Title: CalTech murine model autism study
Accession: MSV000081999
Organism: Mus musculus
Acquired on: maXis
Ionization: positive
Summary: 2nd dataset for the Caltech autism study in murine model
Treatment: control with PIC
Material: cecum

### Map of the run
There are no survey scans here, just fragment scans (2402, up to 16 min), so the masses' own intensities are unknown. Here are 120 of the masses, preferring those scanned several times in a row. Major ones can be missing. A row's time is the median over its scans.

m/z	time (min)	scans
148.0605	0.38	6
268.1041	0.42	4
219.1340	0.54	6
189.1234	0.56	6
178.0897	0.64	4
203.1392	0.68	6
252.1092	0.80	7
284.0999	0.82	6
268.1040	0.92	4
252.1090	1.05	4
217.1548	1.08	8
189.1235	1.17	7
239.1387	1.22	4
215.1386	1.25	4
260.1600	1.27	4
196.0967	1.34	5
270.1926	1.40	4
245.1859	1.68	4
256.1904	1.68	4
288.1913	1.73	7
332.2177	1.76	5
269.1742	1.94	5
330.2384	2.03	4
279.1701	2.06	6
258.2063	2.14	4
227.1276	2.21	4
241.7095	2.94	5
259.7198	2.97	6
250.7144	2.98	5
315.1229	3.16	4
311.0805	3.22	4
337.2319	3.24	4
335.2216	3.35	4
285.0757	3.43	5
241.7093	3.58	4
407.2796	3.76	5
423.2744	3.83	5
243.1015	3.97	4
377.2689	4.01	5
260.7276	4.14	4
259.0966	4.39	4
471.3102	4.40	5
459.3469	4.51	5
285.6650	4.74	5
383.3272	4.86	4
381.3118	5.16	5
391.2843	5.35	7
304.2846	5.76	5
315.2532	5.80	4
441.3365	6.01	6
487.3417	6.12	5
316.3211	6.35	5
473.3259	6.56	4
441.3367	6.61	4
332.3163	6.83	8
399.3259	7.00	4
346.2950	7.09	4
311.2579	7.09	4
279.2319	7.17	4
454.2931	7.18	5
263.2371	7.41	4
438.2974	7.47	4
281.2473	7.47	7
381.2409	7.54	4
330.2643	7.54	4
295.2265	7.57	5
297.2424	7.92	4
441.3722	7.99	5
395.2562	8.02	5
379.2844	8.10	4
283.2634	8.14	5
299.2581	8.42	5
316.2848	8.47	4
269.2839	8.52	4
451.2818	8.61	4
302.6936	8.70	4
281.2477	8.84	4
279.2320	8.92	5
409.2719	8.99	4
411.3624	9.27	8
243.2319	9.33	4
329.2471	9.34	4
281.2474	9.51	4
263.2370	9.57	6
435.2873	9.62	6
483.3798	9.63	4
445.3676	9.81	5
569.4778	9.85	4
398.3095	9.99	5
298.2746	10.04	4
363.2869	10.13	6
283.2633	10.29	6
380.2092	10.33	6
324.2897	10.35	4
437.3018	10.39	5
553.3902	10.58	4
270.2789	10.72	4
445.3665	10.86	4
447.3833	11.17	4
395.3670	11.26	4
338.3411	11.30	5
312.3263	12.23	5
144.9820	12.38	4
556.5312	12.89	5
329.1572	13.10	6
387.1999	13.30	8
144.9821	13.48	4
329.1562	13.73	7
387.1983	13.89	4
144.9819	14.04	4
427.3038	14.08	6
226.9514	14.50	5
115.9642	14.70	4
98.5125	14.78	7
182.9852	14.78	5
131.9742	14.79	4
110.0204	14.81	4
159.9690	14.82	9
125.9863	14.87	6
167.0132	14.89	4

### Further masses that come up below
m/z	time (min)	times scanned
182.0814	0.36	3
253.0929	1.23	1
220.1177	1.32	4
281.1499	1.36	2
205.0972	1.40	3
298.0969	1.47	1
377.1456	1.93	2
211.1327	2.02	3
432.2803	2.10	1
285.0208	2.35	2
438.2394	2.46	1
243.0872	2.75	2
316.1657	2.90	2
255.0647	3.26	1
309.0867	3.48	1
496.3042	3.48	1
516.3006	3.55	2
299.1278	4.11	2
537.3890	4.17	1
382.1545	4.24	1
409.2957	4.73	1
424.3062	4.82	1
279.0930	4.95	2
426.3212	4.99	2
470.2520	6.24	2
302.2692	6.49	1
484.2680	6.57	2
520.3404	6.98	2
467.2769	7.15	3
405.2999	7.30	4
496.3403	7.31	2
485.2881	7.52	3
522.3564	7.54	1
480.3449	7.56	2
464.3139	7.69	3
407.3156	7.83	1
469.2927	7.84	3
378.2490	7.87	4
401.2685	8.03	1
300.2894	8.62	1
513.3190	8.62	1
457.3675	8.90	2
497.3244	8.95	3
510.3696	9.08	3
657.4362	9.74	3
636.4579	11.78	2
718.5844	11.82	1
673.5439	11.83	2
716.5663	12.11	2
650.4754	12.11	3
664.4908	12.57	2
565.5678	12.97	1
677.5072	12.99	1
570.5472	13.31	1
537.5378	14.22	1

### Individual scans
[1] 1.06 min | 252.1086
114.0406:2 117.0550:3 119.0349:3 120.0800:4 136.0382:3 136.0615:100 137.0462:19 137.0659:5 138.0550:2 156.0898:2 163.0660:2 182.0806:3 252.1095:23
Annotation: [M+H]+ of C10H13N5O3; best candidate, uncertain: Deoxyadenosine, Nc1ncnc2c1ncn2C1CC(O)C(CO)O1.
Peaks:
  136.0615: C5H6N5+ (C5H8O3 lost)
  137.0462: C5H5N4O+ (C5H9NO2 lost)
  252.1095: C10H14N5O3+ (precursor)
Chance of each structure for C10H13N5O3 [M+H]+:
  58% Deoxyadenosine, Nc1ncnc2c1ncn2C1CC(O)C(CO)O1
  4% 5'-deoxyadenosine, CC1OC(n2cnc3c(N)ncnc32)C(O)C1O
  4% cordycepin, Nc1ncnc2c1ncn2C1OC(CO)CC1O
  34% not listed

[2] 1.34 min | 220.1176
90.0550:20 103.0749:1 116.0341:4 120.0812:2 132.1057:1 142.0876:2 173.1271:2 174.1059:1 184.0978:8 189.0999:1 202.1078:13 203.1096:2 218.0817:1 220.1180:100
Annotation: [M+H]+ of C9H17NO5. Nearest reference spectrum pantothenic acid, CC(C)(CO)C(O)C(=O)NCCC(=O)O; the fit is partial, so an isomer is as likely.
Peaks:
  90.0550: C3H8NO2+ (C6H10O3 lost)
  103.0749: C5H11O2+ (C4H7NO3 lost)
  116.0341: C4H6NO3+ (C5H12O2 lost)
  184.0978: C9H14NO3+ (2 H2O lost)
  202.1078: C9H16NO4+ (H2O lost)
  220.1180: C9H18NO5+ (precursor)

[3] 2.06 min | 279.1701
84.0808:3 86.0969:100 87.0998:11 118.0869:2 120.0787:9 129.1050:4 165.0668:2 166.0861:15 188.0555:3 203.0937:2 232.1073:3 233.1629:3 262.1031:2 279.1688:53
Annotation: Likely H-Ile-Phe, CCC(C)C(N)C(=O)NC(Cc1ccccc1)C(=O)O or a close isomer (C15H22N2O3, [M+H]+). Likely class: Carboxylic acids and derivatives.
Peaks:
  86.0969: C5H12N+ (C10H11NO3 lost)
  166.0861: C9H12NO2+ (C6H11NO lost)
  279.1688: C15H23N2O3+ (precursor)
Chance of each structure for C15H22N2O3 [M+H]+:
  34% H-Ile-Phe, CCC(C)C(N)C(=O)NC(Cc1ccccc1)C(=O)O
  22% H-Leu-Phe-OH, CC(C)CC(N)C(=O)NC(Cc1ccccc1)C(=O)O
  44% not listed

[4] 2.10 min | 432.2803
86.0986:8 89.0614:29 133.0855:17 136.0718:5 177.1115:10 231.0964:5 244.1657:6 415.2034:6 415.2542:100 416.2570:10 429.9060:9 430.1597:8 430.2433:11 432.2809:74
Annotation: [M+NH4]+ of C18H38O10, probably Nonaethylene glycol, OCCOCCOCCOCCOCCOCCOCCOCCOCCO. A better scan would help confirm this.
Peaks:
  133.0855: C6H13O3+ from *CCOCCOCCO
  177.1115: C8H17O4+ from *CCOCCOCCOCCO
  415.2542: C18H39O10+ (NH3 lost)
  432.2809: C18H42NO10+ (precursor)
Chance of each structure for C18H38O10 [M+NH4]+:
  73% Nonaethylene glycol, OCCOCCOCCOCCOCCOCCOCCOCCOCCO
  27% not listed

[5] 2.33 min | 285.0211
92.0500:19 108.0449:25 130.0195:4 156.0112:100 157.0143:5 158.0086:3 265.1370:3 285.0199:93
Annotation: [M+H]+ of C10H9ClN4O2S, probably Sulfachloropyridazine, Nc1ccc(S(=O)(=O)Nc2ccc(Cl)nn2)cc1.
Peaks:
  92.0500: C6H6N+ from *c1ccc(N)cc1
  108.0449: C6H6NO+ (C4H4ClN3OS lost)
  156.0112: C6H6NO2S+ from *S(=O)(=O)c1ccc(N)cc1
  285.0199: C10H10ClN4O2S+ (precursor)
Chance of each structure for C10H9ClN4O2S [M+H]+:
  89% Sulfachloropyridazine, Nc1ccc(S(=O)(=O)Nc2ccc(Cl)nn2)cc1
  4% Sulfaclozine, Nc1ccc(S(=O)(=O)Nc2cncc(Cl)n2)cc1
  7% not listed

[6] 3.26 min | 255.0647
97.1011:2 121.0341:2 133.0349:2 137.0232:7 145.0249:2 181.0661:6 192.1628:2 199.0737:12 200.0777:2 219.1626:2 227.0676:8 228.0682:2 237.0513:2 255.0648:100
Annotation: Tentatively Daidzein, O=c1c(-c2ccc(O)cc2)coc2cc(O)ccc12 or a related isomer (C15H10O4, [M+H]+).

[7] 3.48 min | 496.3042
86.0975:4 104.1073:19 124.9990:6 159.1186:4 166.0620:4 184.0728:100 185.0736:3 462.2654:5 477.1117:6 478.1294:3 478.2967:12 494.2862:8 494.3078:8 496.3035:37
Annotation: Tentatively the lipid PC 15:0 (C23H46NO8P, [M+H]+).
Peaks:
  104.1073: C5H14NO+
  124.9990: C2H6O4P+
  166.0620: C5H13NO3P+
  184.0728: C5H15NO4P+
  496.3035: C23H47NO8P+ (precursor)

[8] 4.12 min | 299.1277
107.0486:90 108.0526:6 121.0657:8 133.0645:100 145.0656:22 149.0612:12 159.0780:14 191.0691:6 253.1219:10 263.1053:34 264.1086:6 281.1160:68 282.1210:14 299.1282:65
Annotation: [M+H]+ of Enterolactone (C18H18O4); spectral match. c1c(O)cccc1CC1COC(=O)C1Cc1cccc(O)c1.
Peaks:
  107.0486: C7H7O+ from *Cc1cccc(O)c1
  121.0657: C8H9O+ (C10H10O3 lost)
  133.0645: C9H9O+ (C9H10O3 lost)
  145.0656: C10H9O+ (C8H10O3 lost)
  253.1219: C17H17O2+ (CH2O2 lost)
  263.1053: C18H15O2+ (2 H2O lost)
  281.1160: C18H17O3+ (H2O lost)
  299.1282: C18H19O4+ (precursor)

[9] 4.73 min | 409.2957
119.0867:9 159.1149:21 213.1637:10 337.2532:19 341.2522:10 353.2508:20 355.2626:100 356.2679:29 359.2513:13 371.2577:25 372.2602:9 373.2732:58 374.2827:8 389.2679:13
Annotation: Likely Muricholic acid, CC(CCC(=O)O)C1CCC2C3C(O)C(O)C4CC(O)CCC4(C)C3CCC12C or a close isomer (C24H40O5, [M+H]+).
Peaks:
  119.0867: C9H11+
  213.1637: C16H21+
  337.2532: C24H33O+
  355.2626: C24H35O2+ (3 H2O lost)
  373.2732: C24H37O3+ (2 H2O lost)
Chance of each structure for C24H40O5 [M+H]+:
  17% Muricholic acid, CC(CCC(=O)O)C1CCC2C3C(O)C(O)C4CC(O)CCC4(C)C3CCC12C
  4% 3alpha,11beta,12beta-Trihydroxy-5beta-cholan-24-oic Acid, CC(CCC(=O)O)C1CCC2C3CCC4CC(O)CCC4(C)C3C(O)C(O)C12C
  3% 3beta,5alpha,6beta-Trihydroxycholan-24-oic Acid, CC(CCC(=O)O)C1CCC2C3CC(O)C4(O)CC(O)CCC4(C)C3CCC12C
  76% not listed

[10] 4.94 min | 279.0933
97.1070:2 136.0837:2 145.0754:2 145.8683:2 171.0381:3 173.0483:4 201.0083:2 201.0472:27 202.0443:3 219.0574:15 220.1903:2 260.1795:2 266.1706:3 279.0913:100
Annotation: [M+H]+ of C18H15OP; best candidate, uncertain: Triphenylphosphine oxide, O=P(c1ccccc1)(c1ccccc1)c1ccccc1.
Peaks:
  201.0472: C12H10OP+ (C6H6 lost)
  279.0913: C18H16OP+ (precursor)
Chance of each structure for C18H15OP [M+H]+:
  61% Triphenylphosphine oxide, O=P(c1ccccc1)(c1ccccc1)c1ccccc1
  39% not listed

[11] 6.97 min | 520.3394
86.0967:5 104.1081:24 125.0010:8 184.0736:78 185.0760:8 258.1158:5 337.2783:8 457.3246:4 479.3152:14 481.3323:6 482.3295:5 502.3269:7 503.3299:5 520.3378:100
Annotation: lysophosphatidylcholine; LPC 18:2; C26H50NO7P; [M+H]+.
Peaks:
  86.0967: C5H12N+
  104.1081: C5H14NO+
  125.0010: C2H6O4P+
  184.0736: C5H15NO4P+
  479.3152: C24H48O7P+ (C2H3N lost)
  481.3323: C24H50O7P+ (C2HN lost)
  502.3269: C26H49NO6P+ (H2O lost)
  520.3378: C26H51NO7P+ (precursor)

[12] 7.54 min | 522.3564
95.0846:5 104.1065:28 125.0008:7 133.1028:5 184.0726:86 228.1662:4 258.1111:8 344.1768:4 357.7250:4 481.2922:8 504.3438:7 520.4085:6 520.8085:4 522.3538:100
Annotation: LPC 18:1, C26H52NO7P, [M+H]+; lysophosphatidylcholine by its class-specific fragments. The chain is known only by its carbons and double bonds.
Peaks:
  95.0846: C7H11+
  104.1065: C5H14NO+
  125.0008: C2H6O4P+
  184.0726: C5H15NO4P+
  504.3438: C26H51NO6P+ (H2O lost)
  522.3538: C26H53NO7P+ (precursor)

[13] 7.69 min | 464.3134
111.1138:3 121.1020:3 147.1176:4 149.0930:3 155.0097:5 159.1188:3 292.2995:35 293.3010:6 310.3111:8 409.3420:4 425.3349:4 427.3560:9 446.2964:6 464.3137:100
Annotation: Likely the lipid LPE O-18:2 (C23H46NO6P, [M+H]+).
Peaks:
  121.1020: C9H13+
  147.1176: C11H15+
  155.0097: C3H8O5P+
  292.2995: C20H38N+ (C3H9O6P lost)
  310.3111: C20H40NO+ (C3H7O5P lost)
  464.3137: C23H47NO6P+ (precursor)

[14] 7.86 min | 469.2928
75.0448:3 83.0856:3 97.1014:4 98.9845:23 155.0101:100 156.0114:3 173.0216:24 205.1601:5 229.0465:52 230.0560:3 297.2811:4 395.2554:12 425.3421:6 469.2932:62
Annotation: [M+H]+ of LPG O-16:1, C22H45O8P.
Peaks:
  97.1014: C7H13+
  98.9845: H4O4P+
  155.0101: C3H8O5P+
  173.0216: C3H10O6P+
  205.1601: C14H21O+
  229.0465: C6H14O7P+
  297.2811: C19H37O2+ (C3H9O6P lost)
  395.2554: C19H40O6P+ (C3H6O2 lost)
  469.2932: C22H46O8P+ (precursor)

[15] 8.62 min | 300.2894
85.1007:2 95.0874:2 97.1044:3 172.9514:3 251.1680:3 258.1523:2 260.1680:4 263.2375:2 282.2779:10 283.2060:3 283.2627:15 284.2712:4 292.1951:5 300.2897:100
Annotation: Tentatively Palmitoylethanolamide, CCCCCCCCCCCCCCCC(=O)NCCO or a related isomer (C18H37NO2, [M+H]+).

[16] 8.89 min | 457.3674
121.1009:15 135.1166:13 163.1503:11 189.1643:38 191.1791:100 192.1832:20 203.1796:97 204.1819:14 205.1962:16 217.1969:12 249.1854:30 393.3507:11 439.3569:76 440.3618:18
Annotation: Tentatively Oleanolic acid, CC1(C)CCC2(C(=O)O)CCC3(C)C(=CCC4C5(C)CCC(O)C(C)(C)C5CCC43C)C2C1 or a related isomer (C30H48O3, [M+H]+).
Peaks:
  121.1009: C9H13+
  135.1166: C10H15+
  189.1643: C14H21+
  191.1791: C14H23+
  203.1796: C15H23+
  205.1962: C15H25+
  249.1854: C16H25O2+
  393.3507: C29H45+ (CH2O2 + H2O lost)
  439.3569: C30H47O2+ (H2O lost)
Chance of each structure for C30H48O3 [M+H]+:
  21% Oleanolic acid, CC1(C)CCC2(C(=O)O)CCC3(C)C(=CCC4C5(C)CCC(O)C(C)(C)C5CCC43C)C2C1
  12% Ursolic acid, CC1CCC2(C(=O)O)CCC3(C)C(=CCC4C5(C)CCC(O)C(C)(C)C5CCC43C)C2C1C
  7% Katonic acid, CC1(C(=O)O)CCC2(C)CCC3(C)C(=CCC4C5(C)CCC(O)C(C)(C)C5CCC43C)C2C1
  5% Ursolic acid (Malol), CC1CC(C(=O)O)C2CCC3(C)C(=CCC4C5(C)CCC(O)C(C)(C)C5CCC43C)C2C1C
  5% Oleanolic Acid (Caryophyllin), CC1(C)CC(C(=O)O)C2CCC3(C)C(=CCC4C5(C)CCC(O)C(C)(C)C5CCC43C)C2C1
  50% not listed

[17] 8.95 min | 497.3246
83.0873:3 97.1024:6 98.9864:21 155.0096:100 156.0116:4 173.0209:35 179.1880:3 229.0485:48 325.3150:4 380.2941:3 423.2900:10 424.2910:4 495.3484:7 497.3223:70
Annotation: Likely the lipid LPG O-18:1 (C24H49O8P, [M+H]+).
Peaks:
  97.1024: C7H13+
  155.0096: C3H8O5P+
  173.0209: C3H10O6P+
  423.2900: C21H44O6P+ (C3H6O2 lost)
  497.3223: C24H50O8P+ (precursor)

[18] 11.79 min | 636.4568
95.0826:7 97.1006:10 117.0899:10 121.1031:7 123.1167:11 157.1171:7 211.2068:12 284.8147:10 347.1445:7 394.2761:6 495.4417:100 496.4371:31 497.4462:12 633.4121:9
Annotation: Level 3: PE 28:0 | C33H66NO8P | [M+H]+.
Peaks:
  97.1006: C7H13+
  117.0899: C6H13O2+
  123.1167: C9H15+
  211.2068: C14H27O+
  495.4417: C31H59O4+ (C2H8NO4P lost)
  496.4371: C30H58NO4+ (C3H9O4P lost)

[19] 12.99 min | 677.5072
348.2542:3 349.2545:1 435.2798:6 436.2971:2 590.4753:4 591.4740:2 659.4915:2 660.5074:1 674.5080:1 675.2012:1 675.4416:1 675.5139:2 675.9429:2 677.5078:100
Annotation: Likely CC(C)CCCCCCCCCCCC(=O)OC(CCCCCCCCCCCC(C)C)CC(=O)NCC(=O)NC(CO)C(=O)O or a close isomer (C37H70N2O7, [M+Na]+).
Peaks:
  348.2542: C21H34NO3+
  349.2545: C25H33O+
  435.2798: C22H40N2NaO5+
  659.4915: C37H68N2NaO6+ (H2O lost)
  677.5078: C37H70N2NaO7+ (precursor)

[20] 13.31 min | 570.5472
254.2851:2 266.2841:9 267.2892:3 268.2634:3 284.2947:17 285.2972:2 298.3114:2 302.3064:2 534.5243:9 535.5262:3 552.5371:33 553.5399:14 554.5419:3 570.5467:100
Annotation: Tentatively the lipid Cer 35:0;O3 (C35H71NO4, [M+H]+).
Peaks:
  254.2851: C17H36N+
  266.2841: C18H36N+
  268.2634: C17H34NO+
  284.2947: C18H38NO+
  298.3114: C19H40NO+
  302.3064: C18H40NO2+
  534.5243: C35H68NO2+ (2 H2O lost)
  552.5371: C35H70NO3+ (H2O lost)
  570.5467: C35H72NO4+ (precursor)

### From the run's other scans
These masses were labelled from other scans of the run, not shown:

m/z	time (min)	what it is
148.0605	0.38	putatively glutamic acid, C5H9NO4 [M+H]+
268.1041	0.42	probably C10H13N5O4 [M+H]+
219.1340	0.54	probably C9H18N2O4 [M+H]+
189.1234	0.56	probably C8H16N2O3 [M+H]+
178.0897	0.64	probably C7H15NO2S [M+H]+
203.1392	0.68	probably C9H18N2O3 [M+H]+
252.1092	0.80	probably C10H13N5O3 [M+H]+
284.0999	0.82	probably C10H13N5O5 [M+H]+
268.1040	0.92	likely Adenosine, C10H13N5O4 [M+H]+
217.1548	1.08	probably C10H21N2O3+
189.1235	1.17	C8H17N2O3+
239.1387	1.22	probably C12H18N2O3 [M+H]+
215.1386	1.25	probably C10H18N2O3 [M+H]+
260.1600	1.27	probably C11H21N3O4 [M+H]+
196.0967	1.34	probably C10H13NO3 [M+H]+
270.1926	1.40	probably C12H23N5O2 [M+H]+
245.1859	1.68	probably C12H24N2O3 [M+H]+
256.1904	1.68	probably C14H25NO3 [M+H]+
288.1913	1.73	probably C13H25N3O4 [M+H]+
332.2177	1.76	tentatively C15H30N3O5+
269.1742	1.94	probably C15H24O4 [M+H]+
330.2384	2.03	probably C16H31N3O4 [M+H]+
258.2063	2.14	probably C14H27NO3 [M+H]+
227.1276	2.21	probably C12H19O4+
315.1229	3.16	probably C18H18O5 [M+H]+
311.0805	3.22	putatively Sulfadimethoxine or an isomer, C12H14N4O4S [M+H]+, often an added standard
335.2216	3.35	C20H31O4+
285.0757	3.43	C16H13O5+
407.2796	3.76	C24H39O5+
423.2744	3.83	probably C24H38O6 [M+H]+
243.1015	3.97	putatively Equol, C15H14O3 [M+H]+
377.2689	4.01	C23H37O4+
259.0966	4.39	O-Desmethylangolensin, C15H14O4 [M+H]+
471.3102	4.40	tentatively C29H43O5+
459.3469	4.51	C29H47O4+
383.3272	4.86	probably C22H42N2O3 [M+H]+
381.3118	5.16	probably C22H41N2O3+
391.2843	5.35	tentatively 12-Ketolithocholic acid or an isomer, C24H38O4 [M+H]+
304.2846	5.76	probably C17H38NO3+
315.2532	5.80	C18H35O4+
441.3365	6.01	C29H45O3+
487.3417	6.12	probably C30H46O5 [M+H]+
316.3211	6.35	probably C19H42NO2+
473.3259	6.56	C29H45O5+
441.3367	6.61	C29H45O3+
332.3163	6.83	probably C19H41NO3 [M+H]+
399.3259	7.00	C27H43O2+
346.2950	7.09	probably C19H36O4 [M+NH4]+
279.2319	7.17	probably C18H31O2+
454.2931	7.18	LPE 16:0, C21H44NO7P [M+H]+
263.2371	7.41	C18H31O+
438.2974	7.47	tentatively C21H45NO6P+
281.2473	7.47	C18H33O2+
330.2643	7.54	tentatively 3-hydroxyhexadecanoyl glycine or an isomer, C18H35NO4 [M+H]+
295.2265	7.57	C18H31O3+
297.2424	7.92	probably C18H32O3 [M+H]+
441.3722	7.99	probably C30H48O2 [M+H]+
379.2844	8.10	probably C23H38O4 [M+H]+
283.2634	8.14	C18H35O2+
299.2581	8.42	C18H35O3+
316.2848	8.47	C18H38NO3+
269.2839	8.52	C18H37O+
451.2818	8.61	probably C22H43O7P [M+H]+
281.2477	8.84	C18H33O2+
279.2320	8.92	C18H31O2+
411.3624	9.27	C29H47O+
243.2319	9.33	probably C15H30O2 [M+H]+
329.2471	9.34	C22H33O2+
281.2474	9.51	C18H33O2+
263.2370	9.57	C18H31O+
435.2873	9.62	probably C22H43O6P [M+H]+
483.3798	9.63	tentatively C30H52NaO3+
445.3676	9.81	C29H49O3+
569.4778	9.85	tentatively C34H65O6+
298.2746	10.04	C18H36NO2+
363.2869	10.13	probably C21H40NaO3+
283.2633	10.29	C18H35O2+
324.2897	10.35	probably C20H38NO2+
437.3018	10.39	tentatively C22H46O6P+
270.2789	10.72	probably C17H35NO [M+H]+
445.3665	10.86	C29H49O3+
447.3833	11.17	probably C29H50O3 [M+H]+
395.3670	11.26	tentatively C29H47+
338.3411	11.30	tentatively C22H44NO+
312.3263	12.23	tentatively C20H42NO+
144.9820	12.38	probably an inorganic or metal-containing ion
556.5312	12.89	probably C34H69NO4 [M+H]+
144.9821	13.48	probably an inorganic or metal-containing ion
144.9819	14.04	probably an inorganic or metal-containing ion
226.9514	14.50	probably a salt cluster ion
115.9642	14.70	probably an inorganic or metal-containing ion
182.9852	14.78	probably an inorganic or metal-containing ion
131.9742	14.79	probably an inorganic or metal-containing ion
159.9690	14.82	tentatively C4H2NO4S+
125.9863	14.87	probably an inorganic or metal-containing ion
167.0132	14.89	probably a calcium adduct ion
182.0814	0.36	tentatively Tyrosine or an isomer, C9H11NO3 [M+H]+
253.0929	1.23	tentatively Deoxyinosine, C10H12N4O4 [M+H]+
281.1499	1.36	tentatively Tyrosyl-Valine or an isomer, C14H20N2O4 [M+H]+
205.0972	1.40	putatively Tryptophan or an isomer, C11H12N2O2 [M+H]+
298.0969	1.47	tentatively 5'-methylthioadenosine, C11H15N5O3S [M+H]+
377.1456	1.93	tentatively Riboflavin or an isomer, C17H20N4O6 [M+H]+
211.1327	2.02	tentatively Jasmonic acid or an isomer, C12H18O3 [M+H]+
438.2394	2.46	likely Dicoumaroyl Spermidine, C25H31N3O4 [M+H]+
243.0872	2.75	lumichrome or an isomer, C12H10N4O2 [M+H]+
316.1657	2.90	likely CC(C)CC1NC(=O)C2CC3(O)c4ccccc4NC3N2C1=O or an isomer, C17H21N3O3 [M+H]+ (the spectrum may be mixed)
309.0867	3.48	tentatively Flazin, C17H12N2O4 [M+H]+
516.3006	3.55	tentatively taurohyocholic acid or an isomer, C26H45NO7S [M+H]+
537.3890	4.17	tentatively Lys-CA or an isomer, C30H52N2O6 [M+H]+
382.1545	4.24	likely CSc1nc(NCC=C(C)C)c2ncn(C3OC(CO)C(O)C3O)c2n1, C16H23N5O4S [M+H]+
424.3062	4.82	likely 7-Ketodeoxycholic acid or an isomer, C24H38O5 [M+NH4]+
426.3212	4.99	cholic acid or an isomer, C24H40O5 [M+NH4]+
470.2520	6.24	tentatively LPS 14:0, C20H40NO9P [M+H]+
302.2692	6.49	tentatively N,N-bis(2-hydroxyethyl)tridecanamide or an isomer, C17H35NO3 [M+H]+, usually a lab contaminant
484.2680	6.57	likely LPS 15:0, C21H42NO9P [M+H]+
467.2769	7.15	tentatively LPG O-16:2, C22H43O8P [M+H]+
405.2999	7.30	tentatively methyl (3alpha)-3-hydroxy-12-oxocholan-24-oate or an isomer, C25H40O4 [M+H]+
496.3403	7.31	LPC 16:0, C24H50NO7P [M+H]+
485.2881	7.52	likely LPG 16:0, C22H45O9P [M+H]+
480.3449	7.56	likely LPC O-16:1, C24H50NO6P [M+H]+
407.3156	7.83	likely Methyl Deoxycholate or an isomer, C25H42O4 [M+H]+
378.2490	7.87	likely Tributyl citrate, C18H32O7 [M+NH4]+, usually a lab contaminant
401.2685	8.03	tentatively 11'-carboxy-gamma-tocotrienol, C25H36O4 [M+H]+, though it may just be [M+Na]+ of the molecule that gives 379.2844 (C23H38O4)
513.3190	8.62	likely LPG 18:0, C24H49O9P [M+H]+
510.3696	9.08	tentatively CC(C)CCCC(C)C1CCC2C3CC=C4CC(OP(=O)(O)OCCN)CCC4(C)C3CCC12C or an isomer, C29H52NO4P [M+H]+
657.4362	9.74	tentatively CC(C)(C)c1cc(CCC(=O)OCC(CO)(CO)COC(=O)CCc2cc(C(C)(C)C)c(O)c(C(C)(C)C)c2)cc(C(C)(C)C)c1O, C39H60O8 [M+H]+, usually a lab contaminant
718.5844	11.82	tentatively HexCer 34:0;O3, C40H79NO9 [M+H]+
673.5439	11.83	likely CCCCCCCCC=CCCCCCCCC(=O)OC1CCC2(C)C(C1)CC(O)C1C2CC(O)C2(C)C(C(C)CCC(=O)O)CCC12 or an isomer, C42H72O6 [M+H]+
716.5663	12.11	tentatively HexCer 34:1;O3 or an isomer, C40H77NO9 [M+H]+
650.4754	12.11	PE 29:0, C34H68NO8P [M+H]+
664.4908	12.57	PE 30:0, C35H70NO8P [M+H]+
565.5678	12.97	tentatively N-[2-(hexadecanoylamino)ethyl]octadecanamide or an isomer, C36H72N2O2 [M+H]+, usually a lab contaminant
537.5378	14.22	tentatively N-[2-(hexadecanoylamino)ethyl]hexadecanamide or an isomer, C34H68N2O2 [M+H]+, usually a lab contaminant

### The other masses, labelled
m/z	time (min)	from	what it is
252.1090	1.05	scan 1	tentatively Deoxyadenosine, C10H13N5O3 [M+H]+
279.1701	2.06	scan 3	likely H-Ile-Phe or an isomer, C15H22N2O3 [M+H]+
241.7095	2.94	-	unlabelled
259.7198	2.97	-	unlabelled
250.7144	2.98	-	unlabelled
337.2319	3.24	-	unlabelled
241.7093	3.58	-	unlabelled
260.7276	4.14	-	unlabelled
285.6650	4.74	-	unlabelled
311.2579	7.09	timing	probably [M+H-H2O]+ of the molecule that gives 346.2950 (C19H36O4)
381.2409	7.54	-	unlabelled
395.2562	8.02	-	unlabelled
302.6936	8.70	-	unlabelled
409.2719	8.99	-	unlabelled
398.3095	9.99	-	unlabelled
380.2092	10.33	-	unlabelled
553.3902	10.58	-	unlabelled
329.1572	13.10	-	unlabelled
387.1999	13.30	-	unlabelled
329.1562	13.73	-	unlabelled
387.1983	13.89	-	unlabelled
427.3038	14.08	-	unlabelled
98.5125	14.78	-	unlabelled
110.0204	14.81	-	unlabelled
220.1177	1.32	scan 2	tentatively pantothenic acid or an isomer, C9H17NO5 [M+H]+
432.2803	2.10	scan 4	likely Nonaethylene glycol, C18H38O10 [M+NH4]+, usually a lab contaminant
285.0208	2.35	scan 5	likely Sulfachloropyridazine, C10H9ClN4O2S [M+H]+, often an added standard
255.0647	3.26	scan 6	tentatively Daidzein or an isomer, C15H10O4 [M+H]+
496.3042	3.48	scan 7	tentatively PC 15:0, C23H46NO8P [M+H]+
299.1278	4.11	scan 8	putatively Enterolactone, C18H18O4 [M+H]+
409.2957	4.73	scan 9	likely Muricholic acid or an isomer, C24H40O5 [M+H]+
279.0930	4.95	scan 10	tentatively Triphenylphosphine oxide, C18H15OP [M+H]+, usually a lab contaminant
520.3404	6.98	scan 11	LPC 18:2, C26H50NO7P [M+H]+
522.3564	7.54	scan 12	LPC 18:1, C26H52NO7P [M+H]+
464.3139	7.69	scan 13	likely LPE O-18:2, C23H46NO6P [M+H]+
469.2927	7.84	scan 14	LPG O-16:1, C22H45O8P [M+H]+
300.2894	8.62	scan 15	tentatively Palmitoylethanolamide or an isomer, C18H37NO2 [M+H]+
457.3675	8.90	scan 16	tentatively Oleanolic acid or an isomer, C30H48O3 [M+H]+
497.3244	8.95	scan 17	likely LPG O-18:1, C24H49O8P [M+H]+
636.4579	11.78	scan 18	PE 28:0, C33H66NO8P [M+H]+
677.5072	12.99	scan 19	likely CC(C)CCCCCCCCCCCC(=O)OC(CCCCCCCCCCCC(C)C)CC(=O)NCC(=O)NC(CO)C(=O)O or an isomer, C37H70N2O7 [M+Na]+
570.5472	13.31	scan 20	tentatively Cer 35:0;O3, C35H71NO4 [M+H]+

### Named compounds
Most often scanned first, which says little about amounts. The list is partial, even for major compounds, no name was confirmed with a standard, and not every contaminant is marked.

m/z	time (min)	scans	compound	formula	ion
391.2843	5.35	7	tentatively 12-Ketolithocholic acid or an isomer	C24H38O4	[M+H]+
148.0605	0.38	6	putatively glutamic acid	C5H9NO4	[M+H]+
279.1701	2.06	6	likely H-Ile-Phe or an isomer	C15H22N2O3	[M+H]+
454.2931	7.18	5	LPE 16:0	C21H44NO7P	[M+H]+
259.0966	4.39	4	O-Desmethylangolensin	C15H14O4	[M+H]+
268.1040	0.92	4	likely Adenosine	C10H13N5O4	[M+H]+
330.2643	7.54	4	tentatively 3-hydroxyhexadecanoyl glycine or an isomer	C18H35NO4	[M+H]+
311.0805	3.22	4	putatively Sulfadimethoxine or an isomer, often an added standard	C12H14N4O4S	[M+H]+
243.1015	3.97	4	putatively Equol	C15H14O3	[M+H]+
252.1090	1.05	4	tentatively Deoxyadenosine	C10H13N5O3	[M+H]+
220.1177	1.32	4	tentatively pantothenic acid or an isomer	C9H17NO5	[M+H]+
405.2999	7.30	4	tentatively methyl (3alpha)-3-hydroxy-12-oxocholan-24-oate or an isomer	C25H40O4	[M+H]+
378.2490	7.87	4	likely Tributyl citrate, usually a lab contaminant	C18H32O7	[M+NH4]+
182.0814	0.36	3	tentatively Tyrosine or an isomer	C9H11NO3	[M+H]+
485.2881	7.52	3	likely LPG 16:0	C22H45O9P	[M+H]+
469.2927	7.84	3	LPG O-16:1	C22H45O8P	[M+H]+
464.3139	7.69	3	likely LPE O-18:2	C23H46NO6P	[M+H]+
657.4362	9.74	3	tentatively CC(C)(C)c1cc(CCC(=O)OCC(CO)(CO)COC(=O)CCc2cc(C(C)(C)C)c(O)c(C(C)(C)C)c2)cc(C(C)(C)C)c1O, usually a lab contaminant	C39H60O8	[M+H]+
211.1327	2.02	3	tentatively Jasmonic acid or an isomer	C12H18O3	[M+H]+
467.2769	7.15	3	tentatively LPG O-16:2	C22H43O8P	[M+H]+
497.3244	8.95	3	likely LPG O-18:1	C24H49O8P	[M+H]+
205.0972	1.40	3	putatively Tryptophan or an isomer	C11H12N2O2	[M+H]+
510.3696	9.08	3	tentatively CC(C)CCCC(C)C1CCC2C3CC=C4CC(OP(=O)(O)OCCN)CCC4(C)C3CCC12C or an isomer	C29H52NO4P	[M+H]+
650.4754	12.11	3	PE 29:0	C34H68NO8P	[M+H]+
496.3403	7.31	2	LPC 16:0	C24H50NO7P	[M+H]+
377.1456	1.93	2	tentatively Riboflavin or an isomer	C17H20N4O6	[M+H]+
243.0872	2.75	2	lumichrome or an isomer	C12H10N4O2	[M+H]+
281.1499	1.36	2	tentatively Tyrosyl-Valine or an isomer	C14H20N2O4	[M+H]+
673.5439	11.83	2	likely CCCCCCCCC=CCCCCCCCC(=O)OC1CCC2(C)C(C1)CC(O)C1C2CC(O)C2(C)C(C(C)CCC(=O)O)CCC12 or an isomer	C42H72O6	[M+H]+
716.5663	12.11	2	tentatively HexCer 34:1;O3 or an isomer	C40H77NO9	[M+H]+
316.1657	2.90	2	likely CC(C)CC1NC(=O)C2CC3(O)c4ccccc4NC3N2C1=O or an isomer (the spectrum may be mixed)	C17H21N3O3	[M+H]+
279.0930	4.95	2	tentatively Triphenylphosphine oxide, usually a lab contaminant	C18H15OP	[M+H]+
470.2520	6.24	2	tentatively LPS 14:0	C20H40NO9P	[M+H]+
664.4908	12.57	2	PE 30:0	C35H70NO8P	[M+H]+
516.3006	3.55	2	tentatively taurohyocholic acid or an isomer	C26H45NO7S	[M+H]+
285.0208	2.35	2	likely Sulfachloropyridazine, often an added standard	C10H9ClN4O2S	[M+H]+
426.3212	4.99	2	cholic acid or an isomer	C24H40O5	[M+NH4]+
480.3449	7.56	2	likely LPC O-16:1	C24H50NO6P	[M+H]+
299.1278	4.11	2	putatively Enterolactone	C18H18O4	[M+H]+
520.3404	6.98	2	LPC 18:2	C26H50NO7P	[M+H]+
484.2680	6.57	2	likely LPS 15:0	C21H42NO9P	[M+H]+
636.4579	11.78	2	PE 28:0	C33H66NO8P	[M+H]+
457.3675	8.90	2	tentatively Oleanolic acid or an isomer	C30H48O3	[M+H]+
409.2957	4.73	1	likely Muricholic acid or an isomer	C24H40O5	[M+H]+
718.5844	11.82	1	tentatively HexCer 34:0;O3	C40H79NO9	[M+H]+
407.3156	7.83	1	likely Methyl Deoxycholate or an isomer	C25H42O4	[M+H]+
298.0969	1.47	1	tentatively 5'-methylthioadenosine	C11H15N5O3S	[M+H]+
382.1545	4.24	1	likely CSc1nc(NCC=C(C)C)c2ncn(C3OC(CO)C(O)C3O)c2n1	C16H23N5O4S	[M+H]+
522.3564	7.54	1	LPC 18:1	C26H52NO7P	[M+H]+
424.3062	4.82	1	likely 7-Ketodeoxycholic acid or an isomer	C24H38O5	[M+NH4]+
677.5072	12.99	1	likely CC(C)CCCCCCCCCCCC(=O)OC(CCCCCCCCCCCC(C)C)CC(=O)NCC(=O)NC(CO)C(=O)O or an isomer	C37H70N2O7	[M+Na]+
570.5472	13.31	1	tentatively Cer 35:0;O3	C35H71NO4	[M+H]+
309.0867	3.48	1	tentatively Flazin	C17H12N2O4	[M+H]+
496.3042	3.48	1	tentatively PC 15:0	C23H46NO8P	[M+H]+
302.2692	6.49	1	tentatively N,N-bis(2-hydroxyethyl)tridecanamide or an isomer, usually a lab contaminant	C17H35NO3	[M+H]+
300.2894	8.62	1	tentatively Palmitoylethanolamide or an isomer	C18H37NO2	[M+H]+
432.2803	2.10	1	likely Nonaethylene glycol, usually a lab contaminant	C18H38O10	[M+NH4]+
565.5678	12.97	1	tentatively N-[2-(hexadecanoylamino)ethyl]octadecanamide or an isomer, usually a lab contaminant	C36H72N2O2	[M+H]+
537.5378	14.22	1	tentatively N-[2-(hexadecanoylamino)ethyl]hexadecanamide or an isomer, usually a lab contaminant	C34H68N2O2	[M+H]+
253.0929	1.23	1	tentatively Deoxyinosine	C10H12N4O4	[M+H]+
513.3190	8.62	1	likely LPG 18:0	C24H49O9P	[M+H]+
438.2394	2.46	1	likely Dicoumaroyl Spermidine	C25H31N3O4	[M+H]+
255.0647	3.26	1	tentatively Daidzein or an isomer	C15H10O4	[M+H]+
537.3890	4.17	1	tentatively Lys-CA or an isomer	C30H52N2O6	[M+H]+